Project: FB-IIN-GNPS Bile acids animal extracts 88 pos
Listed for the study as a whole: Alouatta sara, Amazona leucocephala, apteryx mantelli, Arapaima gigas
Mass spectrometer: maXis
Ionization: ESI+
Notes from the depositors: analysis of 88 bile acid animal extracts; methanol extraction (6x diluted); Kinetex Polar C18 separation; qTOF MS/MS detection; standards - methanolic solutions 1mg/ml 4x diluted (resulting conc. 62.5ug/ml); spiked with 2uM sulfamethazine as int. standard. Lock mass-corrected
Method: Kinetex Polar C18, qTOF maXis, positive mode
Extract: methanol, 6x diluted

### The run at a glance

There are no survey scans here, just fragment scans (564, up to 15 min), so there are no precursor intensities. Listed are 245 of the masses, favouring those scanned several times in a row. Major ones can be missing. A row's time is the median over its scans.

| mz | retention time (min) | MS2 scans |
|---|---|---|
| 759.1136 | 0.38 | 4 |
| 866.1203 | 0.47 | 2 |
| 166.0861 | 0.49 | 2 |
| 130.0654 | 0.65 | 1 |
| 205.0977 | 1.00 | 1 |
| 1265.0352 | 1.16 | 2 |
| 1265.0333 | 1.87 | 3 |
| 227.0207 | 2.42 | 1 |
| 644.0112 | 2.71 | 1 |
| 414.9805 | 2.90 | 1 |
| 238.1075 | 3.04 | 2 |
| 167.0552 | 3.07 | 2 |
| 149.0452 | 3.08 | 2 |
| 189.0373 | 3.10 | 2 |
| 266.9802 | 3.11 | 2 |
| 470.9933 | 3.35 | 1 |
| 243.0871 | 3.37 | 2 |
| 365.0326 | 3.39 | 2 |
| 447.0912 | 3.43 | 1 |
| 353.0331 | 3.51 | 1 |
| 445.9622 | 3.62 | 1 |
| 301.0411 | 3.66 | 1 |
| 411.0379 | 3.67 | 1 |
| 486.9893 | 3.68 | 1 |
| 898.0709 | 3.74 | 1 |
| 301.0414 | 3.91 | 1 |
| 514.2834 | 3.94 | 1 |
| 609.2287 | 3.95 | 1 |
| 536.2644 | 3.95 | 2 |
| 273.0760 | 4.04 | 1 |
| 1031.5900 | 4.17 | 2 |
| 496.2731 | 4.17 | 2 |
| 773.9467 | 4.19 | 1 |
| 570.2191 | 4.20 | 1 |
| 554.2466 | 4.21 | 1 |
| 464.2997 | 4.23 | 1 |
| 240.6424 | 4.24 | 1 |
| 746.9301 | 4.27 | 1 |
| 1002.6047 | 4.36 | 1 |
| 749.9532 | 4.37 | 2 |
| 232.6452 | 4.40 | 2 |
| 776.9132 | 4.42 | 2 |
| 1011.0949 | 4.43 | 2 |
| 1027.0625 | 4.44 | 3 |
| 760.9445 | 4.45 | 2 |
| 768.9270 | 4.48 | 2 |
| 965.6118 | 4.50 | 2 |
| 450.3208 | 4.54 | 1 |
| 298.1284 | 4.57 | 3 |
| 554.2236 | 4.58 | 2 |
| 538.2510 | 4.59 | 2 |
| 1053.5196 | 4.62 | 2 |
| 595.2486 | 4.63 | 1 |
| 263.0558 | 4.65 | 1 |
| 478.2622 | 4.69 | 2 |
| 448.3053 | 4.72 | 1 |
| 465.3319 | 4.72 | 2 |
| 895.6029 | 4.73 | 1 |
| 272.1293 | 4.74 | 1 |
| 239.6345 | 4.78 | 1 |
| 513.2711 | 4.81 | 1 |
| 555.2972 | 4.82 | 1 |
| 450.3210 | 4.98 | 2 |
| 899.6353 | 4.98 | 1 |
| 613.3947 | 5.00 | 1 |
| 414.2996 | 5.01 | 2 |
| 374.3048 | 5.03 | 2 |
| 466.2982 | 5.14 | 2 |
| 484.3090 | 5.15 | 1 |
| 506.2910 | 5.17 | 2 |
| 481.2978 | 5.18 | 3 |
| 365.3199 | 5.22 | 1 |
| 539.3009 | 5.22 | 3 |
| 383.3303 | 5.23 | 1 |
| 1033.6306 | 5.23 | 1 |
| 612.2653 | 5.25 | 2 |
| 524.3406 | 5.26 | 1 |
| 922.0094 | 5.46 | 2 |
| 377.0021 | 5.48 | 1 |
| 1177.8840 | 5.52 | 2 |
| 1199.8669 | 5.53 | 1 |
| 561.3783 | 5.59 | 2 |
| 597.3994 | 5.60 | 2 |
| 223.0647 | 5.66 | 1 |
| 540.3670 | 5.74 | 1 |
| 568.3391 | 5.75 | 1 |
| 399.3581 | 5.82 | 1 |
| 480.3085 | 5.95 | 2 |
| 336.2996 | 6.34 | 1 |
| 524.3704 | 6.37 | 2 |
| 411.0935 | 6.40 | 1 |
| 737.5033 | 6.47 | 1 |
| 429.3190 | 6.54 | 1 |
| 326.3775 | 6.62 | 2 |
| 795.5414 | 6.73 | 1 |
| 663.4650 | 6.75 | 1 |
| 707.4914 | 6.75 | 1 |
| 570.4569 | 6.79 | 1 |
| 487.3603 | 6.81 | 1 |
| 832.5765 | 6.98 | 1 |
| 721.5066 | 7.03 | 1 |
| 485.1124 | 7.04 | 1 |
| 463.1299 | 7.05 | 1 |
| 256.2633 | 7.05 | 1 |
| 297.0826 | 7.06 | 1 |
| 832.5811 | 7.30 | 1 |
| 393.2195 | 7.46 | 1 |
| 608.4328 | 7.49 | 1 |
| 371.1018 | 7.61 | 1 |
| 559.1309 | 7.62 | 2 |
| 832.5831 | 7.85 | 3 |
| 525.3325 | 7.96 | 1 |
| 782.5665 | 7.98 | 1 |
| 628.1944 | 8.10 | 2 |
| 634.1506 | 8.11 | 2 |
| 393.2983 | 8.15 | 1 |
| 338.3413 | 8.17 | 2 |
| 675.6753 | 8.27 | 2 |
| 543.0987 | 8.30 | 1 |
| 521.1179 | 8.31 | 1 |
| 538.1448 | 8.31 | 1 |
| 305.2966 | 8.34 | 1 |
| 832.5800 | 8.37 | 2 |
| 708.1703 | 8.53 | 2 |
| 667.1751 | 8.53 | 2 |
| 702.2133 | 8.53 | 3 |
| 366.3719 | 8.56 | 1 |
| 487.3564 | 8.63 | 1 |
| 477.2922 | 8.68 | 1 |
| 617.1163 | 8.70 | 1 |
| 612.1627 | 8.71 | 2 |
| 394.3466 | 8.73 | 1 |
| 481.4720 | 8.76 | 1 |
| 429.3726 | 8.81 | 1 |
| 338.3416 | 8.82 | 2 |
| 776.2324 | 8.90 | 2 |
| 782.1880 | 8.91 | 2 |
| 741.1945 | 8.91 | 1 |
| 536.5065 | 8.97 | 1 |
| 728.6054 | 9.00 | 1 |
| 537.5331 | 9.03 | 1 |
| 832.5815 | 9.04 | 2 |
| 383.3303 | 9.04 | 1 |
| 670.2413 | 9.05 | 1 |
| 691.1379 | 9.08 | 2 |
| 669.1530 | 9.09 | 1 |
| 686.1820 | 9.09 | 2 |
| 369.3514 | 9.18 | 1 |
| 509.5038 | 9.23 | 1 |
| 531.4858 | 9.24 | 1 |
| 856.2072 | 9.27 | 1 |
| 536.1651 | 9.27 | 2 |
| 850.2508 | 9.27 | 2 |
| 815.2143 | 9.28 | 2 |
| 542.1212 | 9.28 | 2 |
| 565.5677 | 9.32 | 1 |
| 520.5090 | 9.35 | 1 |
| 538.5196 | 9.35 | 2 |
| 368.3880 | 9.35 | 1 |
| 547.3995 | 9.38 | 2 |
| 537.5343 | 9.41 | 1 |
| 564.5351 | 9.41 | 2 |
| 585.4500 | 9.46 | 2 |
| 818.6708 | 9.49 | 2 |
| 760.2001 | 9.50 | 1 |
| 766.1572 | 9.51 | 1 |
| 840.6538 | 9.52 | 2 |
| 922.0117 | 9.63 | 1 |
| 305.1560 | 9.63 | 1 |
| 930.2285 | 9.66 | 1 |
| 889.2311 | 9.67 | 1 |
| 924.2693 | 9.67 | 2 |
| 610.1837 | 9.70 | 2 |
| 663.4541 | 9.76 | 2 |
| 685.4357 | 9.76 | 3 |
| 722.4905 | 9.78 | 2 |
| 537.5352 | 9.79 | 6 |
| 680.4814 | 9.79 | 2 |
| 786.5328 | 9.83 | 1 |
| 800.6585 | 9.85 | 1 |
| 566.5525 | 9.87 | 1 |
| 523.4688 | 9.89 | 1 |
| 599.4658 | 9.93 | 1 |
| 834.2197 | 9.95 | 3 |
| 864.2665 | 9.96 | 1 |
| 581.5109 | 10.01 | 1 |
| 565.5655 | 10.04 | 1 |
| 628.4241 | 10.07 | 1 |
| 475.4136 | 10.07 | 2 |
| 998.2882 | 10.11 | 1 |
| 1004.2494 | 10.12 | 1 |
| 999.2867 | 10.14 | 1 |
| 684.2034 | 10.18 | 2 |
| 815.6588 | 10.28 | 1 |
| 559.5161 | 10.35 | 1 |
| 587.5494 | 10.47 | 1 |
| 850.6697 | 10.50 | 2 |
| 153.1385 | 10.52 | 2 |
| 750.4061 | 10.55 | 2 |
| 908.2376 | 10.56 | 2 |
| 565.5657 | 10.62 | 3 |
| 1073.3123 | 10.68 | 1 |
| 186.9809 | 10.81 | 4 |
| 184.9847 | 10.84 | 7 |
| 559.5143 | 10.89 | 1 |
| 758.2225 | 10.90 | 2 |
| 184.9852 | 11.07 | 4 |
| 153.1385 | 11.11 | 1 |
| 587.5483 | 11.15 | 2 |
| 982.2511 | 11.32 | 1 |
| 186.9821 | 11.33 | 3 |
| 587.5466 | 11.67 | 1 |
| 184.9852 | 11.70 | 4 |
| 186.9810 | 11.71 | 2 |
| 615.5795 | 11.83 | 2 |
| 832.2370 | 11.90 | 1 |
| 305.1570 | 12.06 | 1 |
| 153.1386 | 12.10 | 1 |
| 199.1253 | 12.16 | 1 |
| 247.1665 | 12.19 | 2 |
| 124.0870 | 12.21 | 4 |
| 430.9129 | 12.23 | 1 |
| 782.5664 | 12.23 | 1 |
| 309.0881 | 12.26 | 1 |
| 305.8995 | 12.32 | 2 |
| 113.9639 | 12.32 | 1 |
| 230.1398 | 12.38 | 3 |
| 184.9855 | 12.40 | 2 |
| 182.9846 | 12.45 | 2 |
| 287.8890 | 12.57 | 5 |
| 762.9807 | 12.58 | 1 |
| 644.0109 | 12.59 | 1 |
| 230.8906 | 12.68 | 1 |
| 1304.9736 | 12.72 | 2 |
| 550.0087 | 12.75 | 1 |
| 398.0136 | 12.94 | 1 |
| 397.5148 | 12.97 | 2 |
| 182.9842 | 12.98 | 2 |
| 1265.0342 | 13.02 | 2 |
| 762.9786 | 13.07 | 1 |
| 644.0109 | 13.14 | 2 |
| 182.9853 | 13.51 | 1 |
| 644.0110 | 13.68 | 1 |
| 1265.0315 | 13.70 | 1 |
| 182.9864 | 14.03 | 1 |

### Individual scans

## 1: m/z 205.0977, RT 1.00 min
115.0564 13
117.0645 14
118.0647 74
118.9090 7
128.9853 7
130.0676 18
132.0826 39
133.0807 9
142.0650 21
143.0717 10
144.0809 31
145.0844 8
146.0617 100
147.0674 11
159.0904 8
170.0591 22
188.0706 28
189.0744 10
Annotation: Assigned ions: 188.0706 C11H10NO2+, 170.0591 C11H8NO+, 144.0809 C10H10N+, 118.0647 C8H8N+. [M+H]+ of Tryptophan (C11H12N2O2); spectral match. C(N)(Cc1c[nH]c2ccccc12)C(=O)O. Belongs to Organoheterocyclic compounds / Indoles and derivatives.

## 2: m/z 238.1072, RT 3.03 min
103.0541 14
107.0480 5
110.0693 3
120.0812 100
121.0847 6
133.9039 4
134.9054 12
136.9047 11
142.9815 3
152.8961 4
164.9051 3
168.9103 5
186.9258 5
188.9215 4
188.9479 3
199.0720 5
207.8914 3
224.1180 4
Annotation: Tentatively N-lactoyl-phenylalanine, CC(O)C(=O)NC(Cc1ccccc1)C(=O)O (C12H15NO4, [M+H]+). The call may need more than this one scan.
Possible structures for C12H15NO4 [M+H]+ (probability):
  N-lactoyl-phenylalanine, CC(O)C(=O)NC(Cc1ccccc1)C(=O)O: 57%
  none of these: 43%

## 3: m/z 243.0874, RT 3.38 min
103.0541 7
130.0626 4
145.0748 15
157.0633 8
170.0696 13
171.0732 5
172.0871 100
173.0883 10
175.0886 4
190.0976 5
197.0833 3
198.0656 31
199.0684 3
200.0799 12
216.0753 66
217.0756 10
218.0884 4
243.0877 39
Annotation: Assigned product ions: 198.0656 C11H8N3O+, 172.0871 C10H10N3+, 145.0748 C9H9N2+, 103.0541 C8H7+. C12H10N4O2, seen as [M+H]+. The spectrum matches lumichrome, Cc1cc2nc3[nH]c(=O)[nH]c(=O)c3nc2cc1C (MSI level 2). (Pteridines and derivatives)

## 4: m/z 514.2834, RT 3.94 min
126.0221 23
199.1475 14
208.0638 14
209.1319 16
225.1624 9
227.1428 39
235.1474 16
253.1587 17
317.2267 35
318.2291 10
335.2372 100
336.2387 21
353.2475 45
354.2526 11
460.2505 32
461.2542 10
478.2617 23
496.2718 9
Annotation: Losses from the precursor: 2 H2O to 478.2617, 3 H2O to 460.2505. Fragment formulas: 353.2475 C24H33O2+, 335.2372 C24H31O+. [M+H]+ of C26H43NO7S, probably 7-oxo-taurodeoxycholate, CC(CCC(=O)NCCS(=O)(=O)O)C1CCC2C3C(=O)CC4CC(O)CCC4(C)C3CC(O)C12C. Class: Steroids and steroid derivatives.
Possible structures for C26H43NO7S [M+H]+ (probability):
  7-oxo-taurodeoxycholate, CC(CCC(=O)NCCS(=O)(=O)O)C1CCC2C3C(=O)CC4CC(O)CCC4(C)C3CC(O)C12C: 70%
  none of these: 30%

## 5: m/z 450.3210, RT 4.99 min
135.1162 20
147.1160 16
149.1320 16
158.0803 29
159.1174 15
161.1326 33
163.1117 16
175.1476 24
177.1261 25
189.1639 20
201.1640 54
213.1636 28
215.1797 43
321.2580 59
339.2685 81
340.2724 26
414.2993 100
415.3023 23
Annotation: Neutral formula C26H43NO5 ([M+H]+); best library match Glycoursodeoxycholic acid, SMILES CC(CCC(=O)NCC(=O)O)C1CCC2C3C(O)CC4CC(O)CCC4(C)C3CCC12C. Ambiguous: glycodeoxycholic acid (CC(CCC(=O)NCC(=O)O)C1CCC2C3CCC4CC(O)CCC4(C)C3CC(O)C12C) fits too. Compound class: Lipids and lipid-like molecules > Steroids and steroid derivatives.

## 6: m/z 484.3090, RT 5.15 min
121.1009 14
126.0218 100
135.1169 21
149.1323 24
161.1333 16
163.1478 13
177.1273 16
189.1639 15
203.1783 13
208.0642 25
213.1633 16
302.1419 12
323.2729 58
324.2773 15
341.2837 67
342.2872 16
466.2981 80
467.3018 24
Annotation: Putatively Taurolithocholic acid (C26H45NO5S, [M+H]+): C1CC(C(C)CCC(=O)NCCS(=O)(=O)O)C2(C)CCC3C(CCC4CC(O)CCC43C)C12. Class: Steroids and steroid derivatives.

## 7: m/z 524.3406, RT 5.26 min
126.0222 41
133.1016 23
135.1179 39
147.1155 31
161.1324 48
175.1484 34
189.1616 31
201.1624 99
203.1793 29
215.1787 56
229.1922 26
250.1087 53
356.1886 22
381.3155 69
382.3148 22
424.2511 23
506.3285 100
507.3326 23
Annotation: Losses from the precursor: H2O to 506.3285. Peaks explained: 506.3285 C29H48NO4S+, 381.3155 C27H41O+. [M+H-H2O]+ of C29H51NO6S; a weak lead is 3alpha,7alpha-dihydroxy-5beta-cholestan-26-oyl taurine, CC(CCCC(C)C1CCC2C3C(O)CC4CC(O)CCC4(C)C3CCC12C)C(=O)NCCS(=O)(=O)O or something close to it. Class: Steroids and steroid derivatives.
Possible structures for C29H51NO6S [M+H-H2O]+ (probability):
  3alpha,7alpha-dihydroxy-5beta-cholestan-26-oyl taurine, CC(CCCC(C)C1CCC2C3C(O)CC4CC(O)CCC4(C)C3CCC12C)C(=O)NCCS(=O)(=O)O: 41%
  none of these: 59%

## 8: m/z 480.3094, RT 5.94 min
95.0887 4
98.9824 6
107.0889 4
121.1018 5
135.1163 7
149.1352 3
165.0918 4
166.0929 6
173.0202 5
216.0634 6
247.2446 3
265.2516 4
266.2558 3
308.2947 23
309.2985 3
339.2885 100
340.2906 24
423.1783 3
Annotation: Fragments: 339.2885 C21H39O3+, 308.2947 C20H38NO+, 216.0634 C5H15NO6P+, 135.1163 C10H15+. Fragments are those of a lysophosphatidylethanolamine. Mass fits LPE 18:1, C23H46NO7P, as [M+H]+. Double-bond position and branching are not determined.

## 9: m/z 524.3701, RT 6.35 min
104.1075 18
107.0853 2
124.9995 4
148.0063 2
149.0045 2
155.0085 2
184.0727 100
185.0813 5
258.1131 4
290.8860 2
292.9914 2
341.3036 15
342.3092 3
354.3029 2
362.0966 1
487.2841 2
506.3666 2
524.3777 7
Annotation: Fragment formulas: 341.3036 C21H41O3+, 185.0813 C9H13O4+, 184.0727 C5H15NO4P+, 104.1075 C5H14NO+. Lipid: LPC 18:0 (C26H54NO7P, [M+H]+). The spectrum gives chain length, not branching or attachment site.

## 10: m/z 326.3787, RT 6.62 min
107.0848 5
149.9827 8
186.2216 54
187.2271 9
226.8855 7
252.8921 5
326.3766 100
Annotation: [M]+ of C22H48N; a weak lead is Didecyl-dimethylammonium, CCCCCCCCCC[N+](C)(C)CCCCCCCCCC or something close to it.

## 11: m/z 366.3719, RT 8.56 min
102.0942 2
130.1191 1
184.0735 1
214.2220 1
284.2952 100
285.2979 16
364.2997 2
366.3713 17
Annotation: [M+H]+ of C24H47NO; probably N-cyclohexyloctadecanamide, CCCCCCCCCCCCCCCCCC(=O)NC1CCCCC1 or a near isomer. Class: Fatty Acyls.

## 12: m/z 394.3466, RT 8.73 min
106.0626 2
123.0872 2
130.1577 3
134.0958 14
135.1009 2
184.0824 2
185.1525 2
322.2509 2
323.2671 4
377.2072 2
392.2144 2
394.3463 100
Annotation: [M+H]+ of C28H43N, probably DODPA, CC(C)(C)CC(C)(C)c1ccc(Nc2ccc(C(C)(C)CC(C)(C)C)cc2)cc1.

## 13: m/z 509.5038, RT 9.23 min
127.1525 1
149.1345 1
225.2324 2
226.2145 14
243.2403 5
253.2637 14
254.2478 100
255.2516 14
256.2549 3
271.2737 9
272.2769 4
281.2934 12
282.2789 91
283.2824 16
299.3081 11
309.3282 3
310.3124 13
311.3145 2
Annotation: [M+H]+ of C32H64N2O2; a weak lead is N-[2-(tetradecanoylamino)ethyl]hexadecanamide, CCCCCCCCCCCCCCCC(=O)NCCNC(=O)CCCCCCCCCCCCC or something close to it. Class: Fatty Acyls.

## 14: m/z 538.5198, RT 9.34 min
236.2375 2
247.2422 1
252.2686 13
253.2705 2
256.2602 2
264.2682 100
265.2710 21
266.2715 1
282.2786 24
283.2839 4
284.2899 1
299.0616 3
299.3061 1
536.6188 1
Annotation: Fragments: 282.2786 C18H36NO+, 264.2682 C18H34N+, 252.2686 C17H34N+. [M+H]+ of Cer 18:1;O2/16:0, C34H67NO3 (rule-based lipid annotation).

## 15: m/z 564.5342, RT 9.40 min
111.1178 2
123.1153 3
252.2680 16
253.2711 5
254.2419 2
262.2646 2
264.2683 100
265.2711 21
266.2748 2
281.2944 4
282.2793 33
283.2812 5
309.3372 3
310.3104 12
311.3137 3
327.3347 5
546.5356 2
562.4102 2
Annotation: Assigned ions: 282.2793 C18H36NO+, 264.2683 C18H34N+, 252.2680 C17H34N+. Cer 18:1;O2/18:1, C36H69NO3, [M+H]+; ceramide by its class-specific fragments.

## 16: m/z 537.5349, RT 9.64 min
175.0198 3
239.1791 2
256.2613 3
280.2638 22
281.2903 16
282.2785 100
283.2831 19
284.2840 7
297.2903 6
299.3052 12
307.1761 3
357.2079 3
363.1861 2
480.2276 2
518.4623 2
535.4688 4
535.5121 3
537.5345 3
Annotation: [M+H]+ of C34H68N2O2; a weak lead is N-[2-(hexadecanoylamino)ethyl]hexadecanamide, CCCCCCCCCCCCCCCC(=O)NCCNC(=O)CCCCCCCCCCCCCCC or something close to it. This scan alone may not settle the call.

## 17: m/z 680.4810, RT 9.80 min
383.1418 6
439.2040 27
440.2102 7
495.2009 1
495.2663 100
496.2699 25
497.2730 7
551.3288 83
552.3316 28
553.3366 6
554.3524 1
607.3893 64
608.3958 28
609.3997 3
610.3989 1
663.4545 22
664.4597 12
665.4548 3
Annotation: Losses from the precursor: NH3 to 663.4545. Fragment formulas: 551.3288 C34H48O4P+, 495.2663 C30H40O4P+. [M+NH4]+ of C42H63O4P, probably Tris(2,4-di-tert-butylphenyl)phosphate, CC(C)(C)c1ccc(OP(=O)(Oc2ccc(C(C)(C)C)cc2C(C)(C)C)Oc2ccc(C(C)(C)C)cc2C(C)(C)C)c(C(C)(C)C)c1. Class: Organic phosphoric acids and derivatives.
Possible structures for C42H63O4P [M+NH4]+ (probability):
  Tris(2,4-di-tert-butylphenyl)phosphate, CC(C)(C)c1ccc(OP(=O)(Oc2ccc(C(C)(C)C)cc2C(C)(C)C)Oc2ccc(C(C)(C)C)cc2C(C)(C)C)c(C(C)(C)C)c1: 80%
  none of these: 20%

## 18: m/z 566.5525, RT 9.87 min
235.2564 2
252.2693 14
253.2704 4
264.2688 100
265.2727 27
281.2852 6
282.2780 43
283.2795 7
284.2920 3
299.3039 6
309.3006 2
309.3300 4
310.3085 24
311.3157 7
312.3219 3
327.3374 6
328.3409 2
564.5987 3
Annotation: Assigned product ions: 282.2780 C18H36NO+, 264.2688 C18H34N+. ceramide; Cer 18:1;O2/18:0; C36H71NO3; [M+H]+. Double-bond positions are not determined.

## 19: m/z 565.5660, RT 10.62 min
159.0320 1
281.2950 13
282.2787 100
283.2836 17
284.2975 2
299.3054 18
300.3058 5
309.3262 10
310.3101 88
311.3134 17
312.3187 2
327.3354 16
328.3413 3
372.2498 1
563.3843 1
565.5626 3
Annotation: [M+H]+ of C36H72N2O2; probably N-[2-(hexadecanoylamino)ethyl]octadecanamide, CCCCCCCCCCCCCCCCCC(=O)NCCNC(=O)CCCCCCCCCCCCCCC or a near isomer. Class: Fatty Acyls.

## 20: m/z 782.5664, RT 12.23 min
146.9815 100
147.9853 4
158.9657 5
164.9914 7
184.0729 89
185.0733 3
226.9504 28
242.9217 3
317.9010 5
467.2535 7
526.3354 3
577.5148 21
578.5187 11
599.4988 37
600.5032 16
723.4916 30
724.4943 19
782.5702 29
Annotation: Assigned ions: 599.4988 C37H68NaO4+, 146.9815 C2H5NaO4P+. [M+Na]+ of PC 34:1, C42H82NO8P.

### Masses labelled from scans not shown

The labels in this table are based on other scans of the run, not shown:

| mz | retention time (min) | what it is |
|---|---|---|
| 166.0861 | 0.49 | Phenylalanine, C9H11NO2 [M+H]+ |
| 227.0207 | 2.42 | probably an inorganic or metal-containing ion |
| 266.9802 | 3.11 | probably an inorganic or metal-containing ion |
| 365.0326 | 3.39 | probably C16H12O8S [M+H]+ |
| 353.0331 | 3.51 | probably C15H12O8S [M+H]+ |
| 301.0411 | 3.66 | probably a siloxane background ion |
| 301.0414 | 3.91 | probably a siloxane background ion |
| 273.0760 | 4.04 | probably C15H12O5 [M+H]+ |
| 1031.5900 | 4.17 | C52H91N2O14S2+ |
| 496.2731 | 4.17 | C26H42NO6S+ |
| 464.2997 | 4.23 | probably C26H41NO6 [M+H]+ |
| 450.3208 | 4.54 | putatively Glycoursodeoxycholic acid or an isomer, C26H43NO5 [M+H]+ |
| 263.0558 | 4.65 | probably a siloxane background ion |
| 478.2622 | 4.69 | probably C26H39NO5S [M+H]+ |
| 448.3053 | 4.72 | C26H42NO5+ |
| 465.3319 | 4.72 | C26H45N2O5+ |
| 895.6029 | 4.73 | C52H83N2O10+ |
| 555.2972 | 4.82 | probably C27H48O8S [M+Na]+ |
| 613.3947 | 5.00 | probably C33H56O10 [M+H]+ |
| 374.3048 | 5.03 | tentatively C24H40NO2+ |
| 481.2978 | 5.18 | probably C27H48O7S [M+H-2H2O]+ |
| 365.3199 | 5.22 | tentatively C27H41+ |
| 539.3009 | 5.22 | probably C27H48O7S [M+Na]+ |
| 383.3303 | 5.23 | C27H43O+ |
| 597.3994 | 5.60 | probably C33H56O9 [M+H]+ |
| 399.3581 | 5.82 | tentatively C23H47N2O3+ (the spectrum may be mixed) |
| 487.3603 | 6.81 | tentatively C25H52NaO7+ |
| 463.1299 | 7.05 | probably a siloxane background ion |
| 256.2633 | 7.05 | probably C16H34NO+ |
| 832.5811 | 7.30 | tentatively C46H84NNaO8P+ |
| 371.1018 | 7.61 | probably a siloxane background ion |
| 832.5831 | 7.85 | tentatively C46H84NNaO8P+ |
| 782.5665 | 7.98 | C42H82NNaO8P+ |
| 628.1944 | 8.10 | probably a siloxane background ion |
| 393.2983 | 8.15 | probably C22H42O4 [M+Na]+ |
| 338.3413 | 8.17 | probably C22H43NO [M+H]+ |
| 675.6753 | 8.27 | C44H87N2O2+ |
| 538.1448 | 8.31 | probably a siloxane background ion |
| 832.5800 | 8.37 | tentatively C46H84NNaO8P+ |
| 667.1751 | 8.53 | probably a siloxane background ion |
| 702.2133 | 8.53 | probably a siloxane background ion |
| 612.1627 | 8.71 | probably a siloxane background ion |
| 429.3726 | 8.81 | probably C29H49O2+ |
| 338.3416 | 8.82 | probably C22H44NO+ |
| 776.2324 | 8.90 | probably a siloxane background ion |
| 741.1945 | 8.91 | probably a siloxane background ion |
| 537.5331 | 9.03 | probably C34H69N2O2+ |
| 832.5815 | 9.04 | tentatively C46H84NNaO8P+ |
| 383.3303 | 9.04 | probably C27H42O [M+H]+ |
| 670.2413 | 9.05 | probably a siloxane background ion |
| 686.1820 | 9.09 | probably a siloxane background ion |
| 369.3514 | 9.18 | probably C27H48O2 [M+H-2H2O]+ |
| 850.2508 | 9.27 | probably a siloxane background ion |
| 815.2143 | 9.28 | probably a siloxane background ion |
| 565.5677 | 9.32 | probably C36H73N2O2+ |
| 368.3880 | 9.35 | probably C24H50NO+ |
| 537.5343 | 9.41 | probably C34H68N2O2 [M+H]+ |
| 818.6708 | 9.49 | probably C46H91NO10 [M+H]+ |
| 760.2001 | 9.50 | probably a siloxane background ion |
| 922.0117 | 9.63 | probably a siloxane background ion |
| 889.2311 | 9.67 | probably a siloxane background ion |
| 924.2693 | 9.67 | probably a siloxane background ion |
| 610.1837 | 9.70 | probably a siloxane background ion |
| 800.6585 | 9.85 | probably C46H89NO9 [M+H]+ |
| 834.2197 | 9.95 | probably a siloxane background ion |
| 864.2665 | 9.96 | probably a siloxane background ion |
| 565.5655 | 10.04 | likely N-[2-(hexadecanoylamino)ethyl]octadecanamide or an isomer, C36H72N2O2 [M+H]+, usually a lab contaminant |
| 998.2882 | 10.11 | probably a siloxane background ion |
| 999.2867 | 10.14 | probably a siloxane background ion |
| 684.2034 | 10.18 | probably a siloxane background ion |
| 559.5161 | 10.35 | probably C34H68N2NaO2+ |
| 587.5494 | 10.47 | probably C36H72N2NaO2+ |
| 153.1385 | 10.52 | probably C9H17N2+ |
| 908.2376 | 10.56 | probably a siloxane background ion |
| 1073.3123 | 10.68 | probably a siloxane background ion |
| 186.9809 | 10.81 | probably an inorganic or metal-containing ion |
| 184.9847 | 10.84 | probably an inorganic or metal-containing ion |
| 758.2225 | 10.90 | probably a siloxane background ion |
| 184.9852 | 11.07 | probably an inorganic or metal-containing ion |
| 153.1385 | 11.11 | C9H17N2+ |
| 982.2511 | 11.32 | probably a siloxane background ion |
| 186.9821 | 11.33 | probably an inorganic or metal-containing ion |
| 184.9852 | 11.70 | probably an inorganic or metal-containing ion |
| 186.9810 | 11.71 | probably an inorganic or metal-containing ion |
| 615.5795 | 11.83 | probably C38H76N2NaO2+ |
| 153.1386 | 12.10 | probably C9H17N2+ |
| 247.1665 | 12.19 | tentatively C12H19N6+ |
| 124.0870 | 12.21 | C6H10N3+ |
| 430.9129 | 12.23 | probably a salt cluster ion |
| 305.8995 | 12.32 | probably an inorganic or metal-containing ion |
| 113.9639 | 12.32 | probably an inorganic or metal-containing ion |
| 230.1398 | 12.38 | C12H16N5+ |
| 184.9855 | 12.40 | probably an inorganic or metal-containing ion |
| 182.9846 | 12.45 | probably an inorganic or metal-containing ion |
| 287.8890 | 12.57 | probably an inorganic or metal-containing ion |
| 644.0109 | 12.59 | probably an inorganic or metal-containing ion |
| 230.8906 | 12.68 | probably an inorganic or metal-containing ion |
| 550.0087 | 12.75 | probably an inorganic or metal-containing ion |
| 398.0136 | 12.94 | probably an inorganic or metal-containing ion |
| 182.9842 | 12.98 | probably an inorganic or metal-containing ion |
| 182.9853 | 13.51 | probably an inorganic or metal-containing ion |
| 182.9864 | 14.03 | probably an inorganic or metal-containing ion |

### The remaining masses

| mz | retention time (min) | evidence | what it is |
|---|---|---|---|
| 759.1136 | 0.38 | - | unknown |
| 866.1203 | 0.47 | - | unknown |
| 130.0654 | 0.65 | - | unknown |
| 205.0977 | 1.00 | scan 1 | putatively Tryptophan, C11H12N2O2 [M+H]+ |
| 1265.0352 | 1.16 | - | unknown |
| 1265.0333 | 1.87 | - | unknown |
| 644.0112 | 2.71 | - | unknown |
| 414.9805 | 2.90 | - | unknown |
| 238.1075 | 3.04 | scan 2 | tentatively N-lactoyl-phenylalanine, C12H15NO4 [M+H]+ |
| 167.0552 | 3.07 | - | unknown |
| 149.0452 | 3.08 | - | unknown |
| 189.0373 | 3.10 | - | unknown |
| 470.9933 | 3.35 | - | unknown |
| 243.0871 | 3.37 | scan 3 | putatively lumichrome, C12H10N4O2 [M+H]+ |
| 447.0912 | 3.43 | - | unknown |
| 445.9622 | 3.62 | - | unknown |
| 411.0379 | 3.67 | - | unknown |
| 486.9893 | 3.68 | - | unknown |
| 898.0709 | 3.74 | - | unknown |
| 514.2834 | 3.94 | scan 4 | likely 7-oxo-taurodeoxycholate, C26H43NO7S [M+H]+ |
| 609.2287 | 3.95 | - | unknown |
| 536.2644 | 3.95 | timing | probably [M+Na]+ of the molecule that gives 514.2834 (likely 7-oxo-taurodeoxycholate) |
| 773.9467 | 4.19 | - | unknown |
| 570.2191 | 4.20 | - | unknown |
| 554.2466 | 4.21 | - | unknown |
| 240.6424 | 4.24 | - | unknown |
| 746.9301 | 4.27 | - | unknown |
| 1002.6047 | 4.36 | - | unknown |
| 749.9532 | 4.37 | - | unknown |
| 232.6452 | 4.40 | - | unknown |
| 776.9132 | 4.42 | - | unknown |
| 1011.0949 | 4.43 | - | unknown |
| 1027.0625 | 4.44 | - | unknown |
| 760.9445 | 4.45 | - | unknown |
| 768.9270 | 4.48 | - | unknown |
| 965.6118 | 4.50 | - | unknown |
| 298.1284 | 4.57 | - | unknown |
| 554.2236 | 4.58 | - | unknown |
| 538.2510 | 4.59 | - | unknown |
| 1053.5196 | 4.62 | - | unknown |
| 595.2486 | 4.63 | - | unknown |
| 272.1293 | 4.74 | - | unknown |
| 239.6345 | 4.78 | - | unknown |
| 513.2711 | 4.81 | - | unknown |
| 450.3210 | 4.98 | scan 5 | putatively Glycoursodeoxycholic acid or an isomer, C26H43NO5 [M+H]+ |
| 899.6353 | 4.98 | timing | probably [2M+H]+ of the molecule that gives 450.3210 (putatively Glycoursodeoxycholic acid or an isomer) |
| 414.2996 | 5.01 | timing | probably [M+H-2H2O]+ of the molecule that gives 450.3210 (putatively Glycoursodeoxycholic acid or an isomer) |
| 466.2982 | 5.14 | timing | probably [M+H-H2O]+ of the molecule that gives 484.3090 (putatively Taurolithocholic acid) |
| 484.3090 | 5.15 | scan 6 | putatively Taurolithocholic acid, C26H45NO5S [M+H]+ |
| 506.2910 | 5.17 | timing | probably [M+Na]+ of the molecule that gives 484.3090 (putatively Taurolithocholic acid) |
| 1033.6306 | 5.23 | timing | probably [2M+H]+ of the molecule that gives 481.2978 (C27H48O7S) |
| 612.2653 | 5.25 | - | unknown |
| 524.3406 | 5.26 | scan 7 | tentatively 3alpha,7alpha-dihydroxy-5beta-cholestan-26-oyl taurine or an isomer, C29H51NO6S [M+H-H2O]+ |
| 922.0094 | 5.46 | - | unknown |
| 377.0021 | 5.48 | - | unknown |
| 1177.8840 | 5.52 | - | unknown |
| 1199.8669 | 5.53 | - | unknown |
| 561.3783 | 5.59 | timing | probably [M+H-2H2O]+ of the molecule that gives 597.3994 (C33H56O9) |
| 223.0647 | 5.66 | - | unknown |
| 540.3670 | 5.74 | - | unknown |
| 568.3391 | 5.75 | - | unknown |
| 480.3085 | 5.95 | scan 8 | LPE 18:1, C23H46NO7P [M+H]+ |
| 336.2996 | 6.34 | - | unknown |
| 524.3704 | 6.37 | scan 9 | LPC 18:0, C26H54NO7P [M+H]+ |
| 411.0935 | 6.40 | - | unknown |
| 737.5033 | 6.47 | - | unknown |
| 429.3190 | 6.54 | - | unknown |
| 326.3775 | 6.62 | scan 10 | tentatively Didecyl-dimethylammonium or an isomer, C22H48N [M]+, usually a lab contaminant |
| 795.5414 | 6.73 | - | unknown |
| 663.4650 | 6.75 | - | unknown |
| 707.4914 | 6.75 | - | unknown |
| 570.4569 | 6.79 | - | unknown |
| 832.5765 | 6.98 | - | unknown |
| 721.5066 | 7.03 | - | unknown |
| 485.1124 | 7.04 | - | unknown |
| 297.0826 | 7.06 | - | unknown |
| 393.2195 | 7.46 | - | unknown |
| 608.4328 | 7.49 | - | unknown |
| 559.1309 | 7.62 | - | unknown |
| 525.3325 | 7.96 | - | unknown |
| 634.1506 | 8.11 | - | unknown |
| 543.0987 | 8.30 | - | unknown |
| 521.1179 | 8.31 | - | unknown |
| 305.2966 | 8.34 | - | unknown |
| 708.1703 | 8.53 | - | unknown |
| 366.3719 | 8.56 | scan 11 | likely N-cyclohexyloctadecanamide or an isomer, C24H47NO [M+H]+, usually a lab contaminant |
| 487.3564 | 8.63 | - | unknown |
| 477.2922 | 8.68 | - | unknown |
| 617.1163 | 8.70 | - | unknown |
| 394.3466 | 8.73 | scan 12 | likely DODPA, C28H43N [M+H]+, usually a lab contaminant |
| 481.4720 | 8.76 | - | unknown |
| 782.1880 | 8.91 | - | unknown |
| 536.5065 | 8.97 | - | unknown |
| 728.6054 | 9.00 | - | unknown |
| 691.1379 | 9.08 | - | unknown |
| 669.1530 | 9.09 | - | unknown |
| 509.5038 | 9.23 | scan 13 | tentatively N-[2-(tetradecanoylamino)ethyl]hexadecanamide or an isomer, C32H64N2O2 [M+H]+, usually a lab contaminant |
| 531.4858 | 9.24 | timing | probably [M+Na]+ of the molecule that gives 509.5038 (C32H64N2O2), usually a lab contaminant |
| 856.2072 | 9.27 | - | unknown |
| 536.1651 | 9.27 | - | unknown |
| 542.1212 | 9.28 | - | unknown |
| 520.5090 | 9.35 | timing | probably [M+H-H2O]+ of the molecule that gives 538.5196 (Cer 18:1;O2/16:0) |
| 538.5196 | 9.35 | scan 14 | Cer 18:1;O2/16:0, C34H67NO3 [M+H]+ |
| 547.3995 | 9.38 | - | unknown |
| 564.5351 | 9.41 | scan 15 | Cer 18:1;O2/18:1, C36H69NO3 [M+H]+ |
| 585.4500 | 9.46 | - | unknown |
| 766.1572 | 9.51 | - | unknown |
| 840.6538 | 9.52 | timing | probably [M+Na]+ of the molecule that gives 818.6708 (C46H91NO10) |
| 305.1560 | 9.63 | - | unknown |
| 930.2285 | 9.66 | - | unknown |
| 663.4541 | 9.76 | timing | probably [M+H]+ of the molecule that gives 680.4814 (likely Tris(2,4-di-tert-butylphenyl)phosphate), usually a lab contaminant |
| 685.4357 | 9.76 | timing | probably [M+Na]+ of the molecule that gives 680.4814 (likely Tris(2,4-di-tert-butylphenyl)phosphate), usually a lab contaminant |
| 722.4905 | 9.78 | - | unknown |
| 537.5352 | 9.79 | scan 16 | tentatively N-[2-(hexadecanoylamino)ethyl]hexadecanamide or an isomer, C34H68N2O2 [M+H]+, usually a lab contaminant |
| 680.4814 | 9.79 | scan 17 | likely Tris(2,4-di-tert-butylphenyl)phosphate, C42H63O4P [M+NH4]+, usually a lab contaminant |
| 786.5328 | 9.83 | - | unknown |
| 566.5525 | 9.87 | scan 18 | Cer 18:1;O2/18:0, C36H71NO3 [M+H]+ |
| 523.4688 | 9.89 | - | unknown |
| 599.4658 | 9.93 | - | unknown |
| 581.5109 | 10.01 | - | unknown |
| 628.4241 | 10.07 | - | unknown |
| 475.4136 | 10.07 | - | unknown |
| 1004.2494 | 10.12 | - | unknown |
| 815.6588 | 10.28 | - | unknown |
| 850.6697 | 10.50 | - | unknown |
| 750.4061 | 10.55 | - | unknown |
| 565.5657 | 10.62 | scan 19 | likely N-[2-(hexadecanoylamino)ethyl]octadecanamide or an isomer, C36H72N2O2 [M+H]+, usually a lab contaminant |
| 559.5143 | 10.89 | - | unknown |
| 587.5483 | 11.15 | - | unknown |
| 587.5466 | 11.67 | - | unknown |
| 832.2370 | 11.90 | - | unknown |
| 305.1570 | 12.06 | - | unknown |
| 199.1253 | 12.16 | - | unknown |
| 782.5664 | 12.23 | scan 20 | PC 34:1, C42H82NO8P [M+Na]+ |
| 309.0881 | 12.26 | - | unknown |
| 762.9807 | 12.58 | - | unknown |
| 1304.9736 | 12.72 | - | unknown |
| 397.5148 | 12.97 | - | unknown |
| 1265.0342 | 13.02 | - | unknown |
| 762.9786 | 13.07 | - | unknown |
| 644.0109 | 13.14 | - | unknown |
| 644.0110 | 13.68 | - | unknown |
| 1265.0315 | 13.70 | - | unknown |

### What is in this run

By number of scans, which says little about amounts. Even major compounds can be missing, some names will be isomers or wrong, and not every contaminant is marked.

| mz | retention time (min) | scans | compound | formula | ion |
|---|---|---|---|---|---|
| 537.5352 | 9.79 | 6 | tentatively N-[2-(hexadecanoylamino)ethyl]hexadecanamide or an isomer, usually a lab contaminant | C34H68N2O2 | [M+H]+ |
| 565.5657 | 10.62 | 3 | likely N-[2-(hexadecanoylamino)ethyl]octadecanamide or an isomer, usually a lab contaminant | C36H72N2O2 | [M+H]+ |
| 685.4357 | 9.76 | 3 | likely Tris(2,4-di-tert-butylphenyl)phosphate, usually a lab contaminant | C42H63O4P | probably [M+Na]+ |
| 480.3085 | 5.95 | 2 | LPE 18:1 | C23H46NO7P | [M+H]+ |
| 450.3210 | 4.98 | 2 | putatively Glycoursodeoxycholic acid or an isomer | C26H43NO5 | [M+H]+ |
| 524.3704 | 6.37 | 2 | LPC 18:0 | C26H54NO7P | [M+H]+ |
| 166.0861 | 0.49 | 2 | Phenylalanine | C9H11NO2 | [M+H]+ |
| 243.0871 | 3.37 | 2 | putatively lumichrome | C12H10N4O2 | [M+H]+ |
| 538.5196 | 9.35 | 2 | Cer 18:1;O2/16:0 | C34H67NO3 | [M+H]+ |
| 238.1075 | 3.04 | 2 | tentatively N-lactoyl-phenylalanine | C12H15NO4 | [M+H]+ |
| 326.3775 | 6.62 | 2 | tentatively Didecyl-dimethylammonium or an isomer, usually a lab contaminant | C22H48N | [M]+ |
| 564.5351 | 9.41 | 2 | Cer 18:1;O2/18:1 | C36H69NO3 | [M+H]+ |
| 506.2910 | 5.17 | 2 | putatively Taurolithocholic acid | C26H45NO5S | probably [M+Na]+ |
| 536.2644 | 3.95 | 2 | likely 7-oxo-taurodeoxycholate | C26H43NO7S | probably [M+Na]+ |
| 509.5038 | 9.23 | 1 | tentatively N-[2-(tetradecanoylamino)ethyl]hexadecanamide or an isomer, usually a lab contaminant | C32H64N2O2 | [M+H]+ |
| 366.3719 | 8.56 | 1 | likely N-cyclohexyloctadecanamide or an isomer, usually a lab contaminant | C24H47NO | [M+H]+ |
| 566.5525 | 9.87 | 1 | Cer 18:1;O2/18:0 | C36H71NO3 | [M+H]+ |
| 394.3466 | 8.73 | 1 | likely DODPA, usually a lab contaminant | C28H43N | [M+H]+ |
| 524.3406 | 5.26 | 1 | tentatively 3alpha,7alpha-dihydroxy-5beta-cholestan-26-oyl taurine or an isomer | C29H51NO6S | [M+H-H2O]+ |
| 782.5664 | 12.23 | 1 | PC 34:1 | C42H82NO8P | [M+Na]+ |
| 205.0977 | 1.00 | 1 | putatively Tryptophan | C11H12N2O2 | [M+H]+ |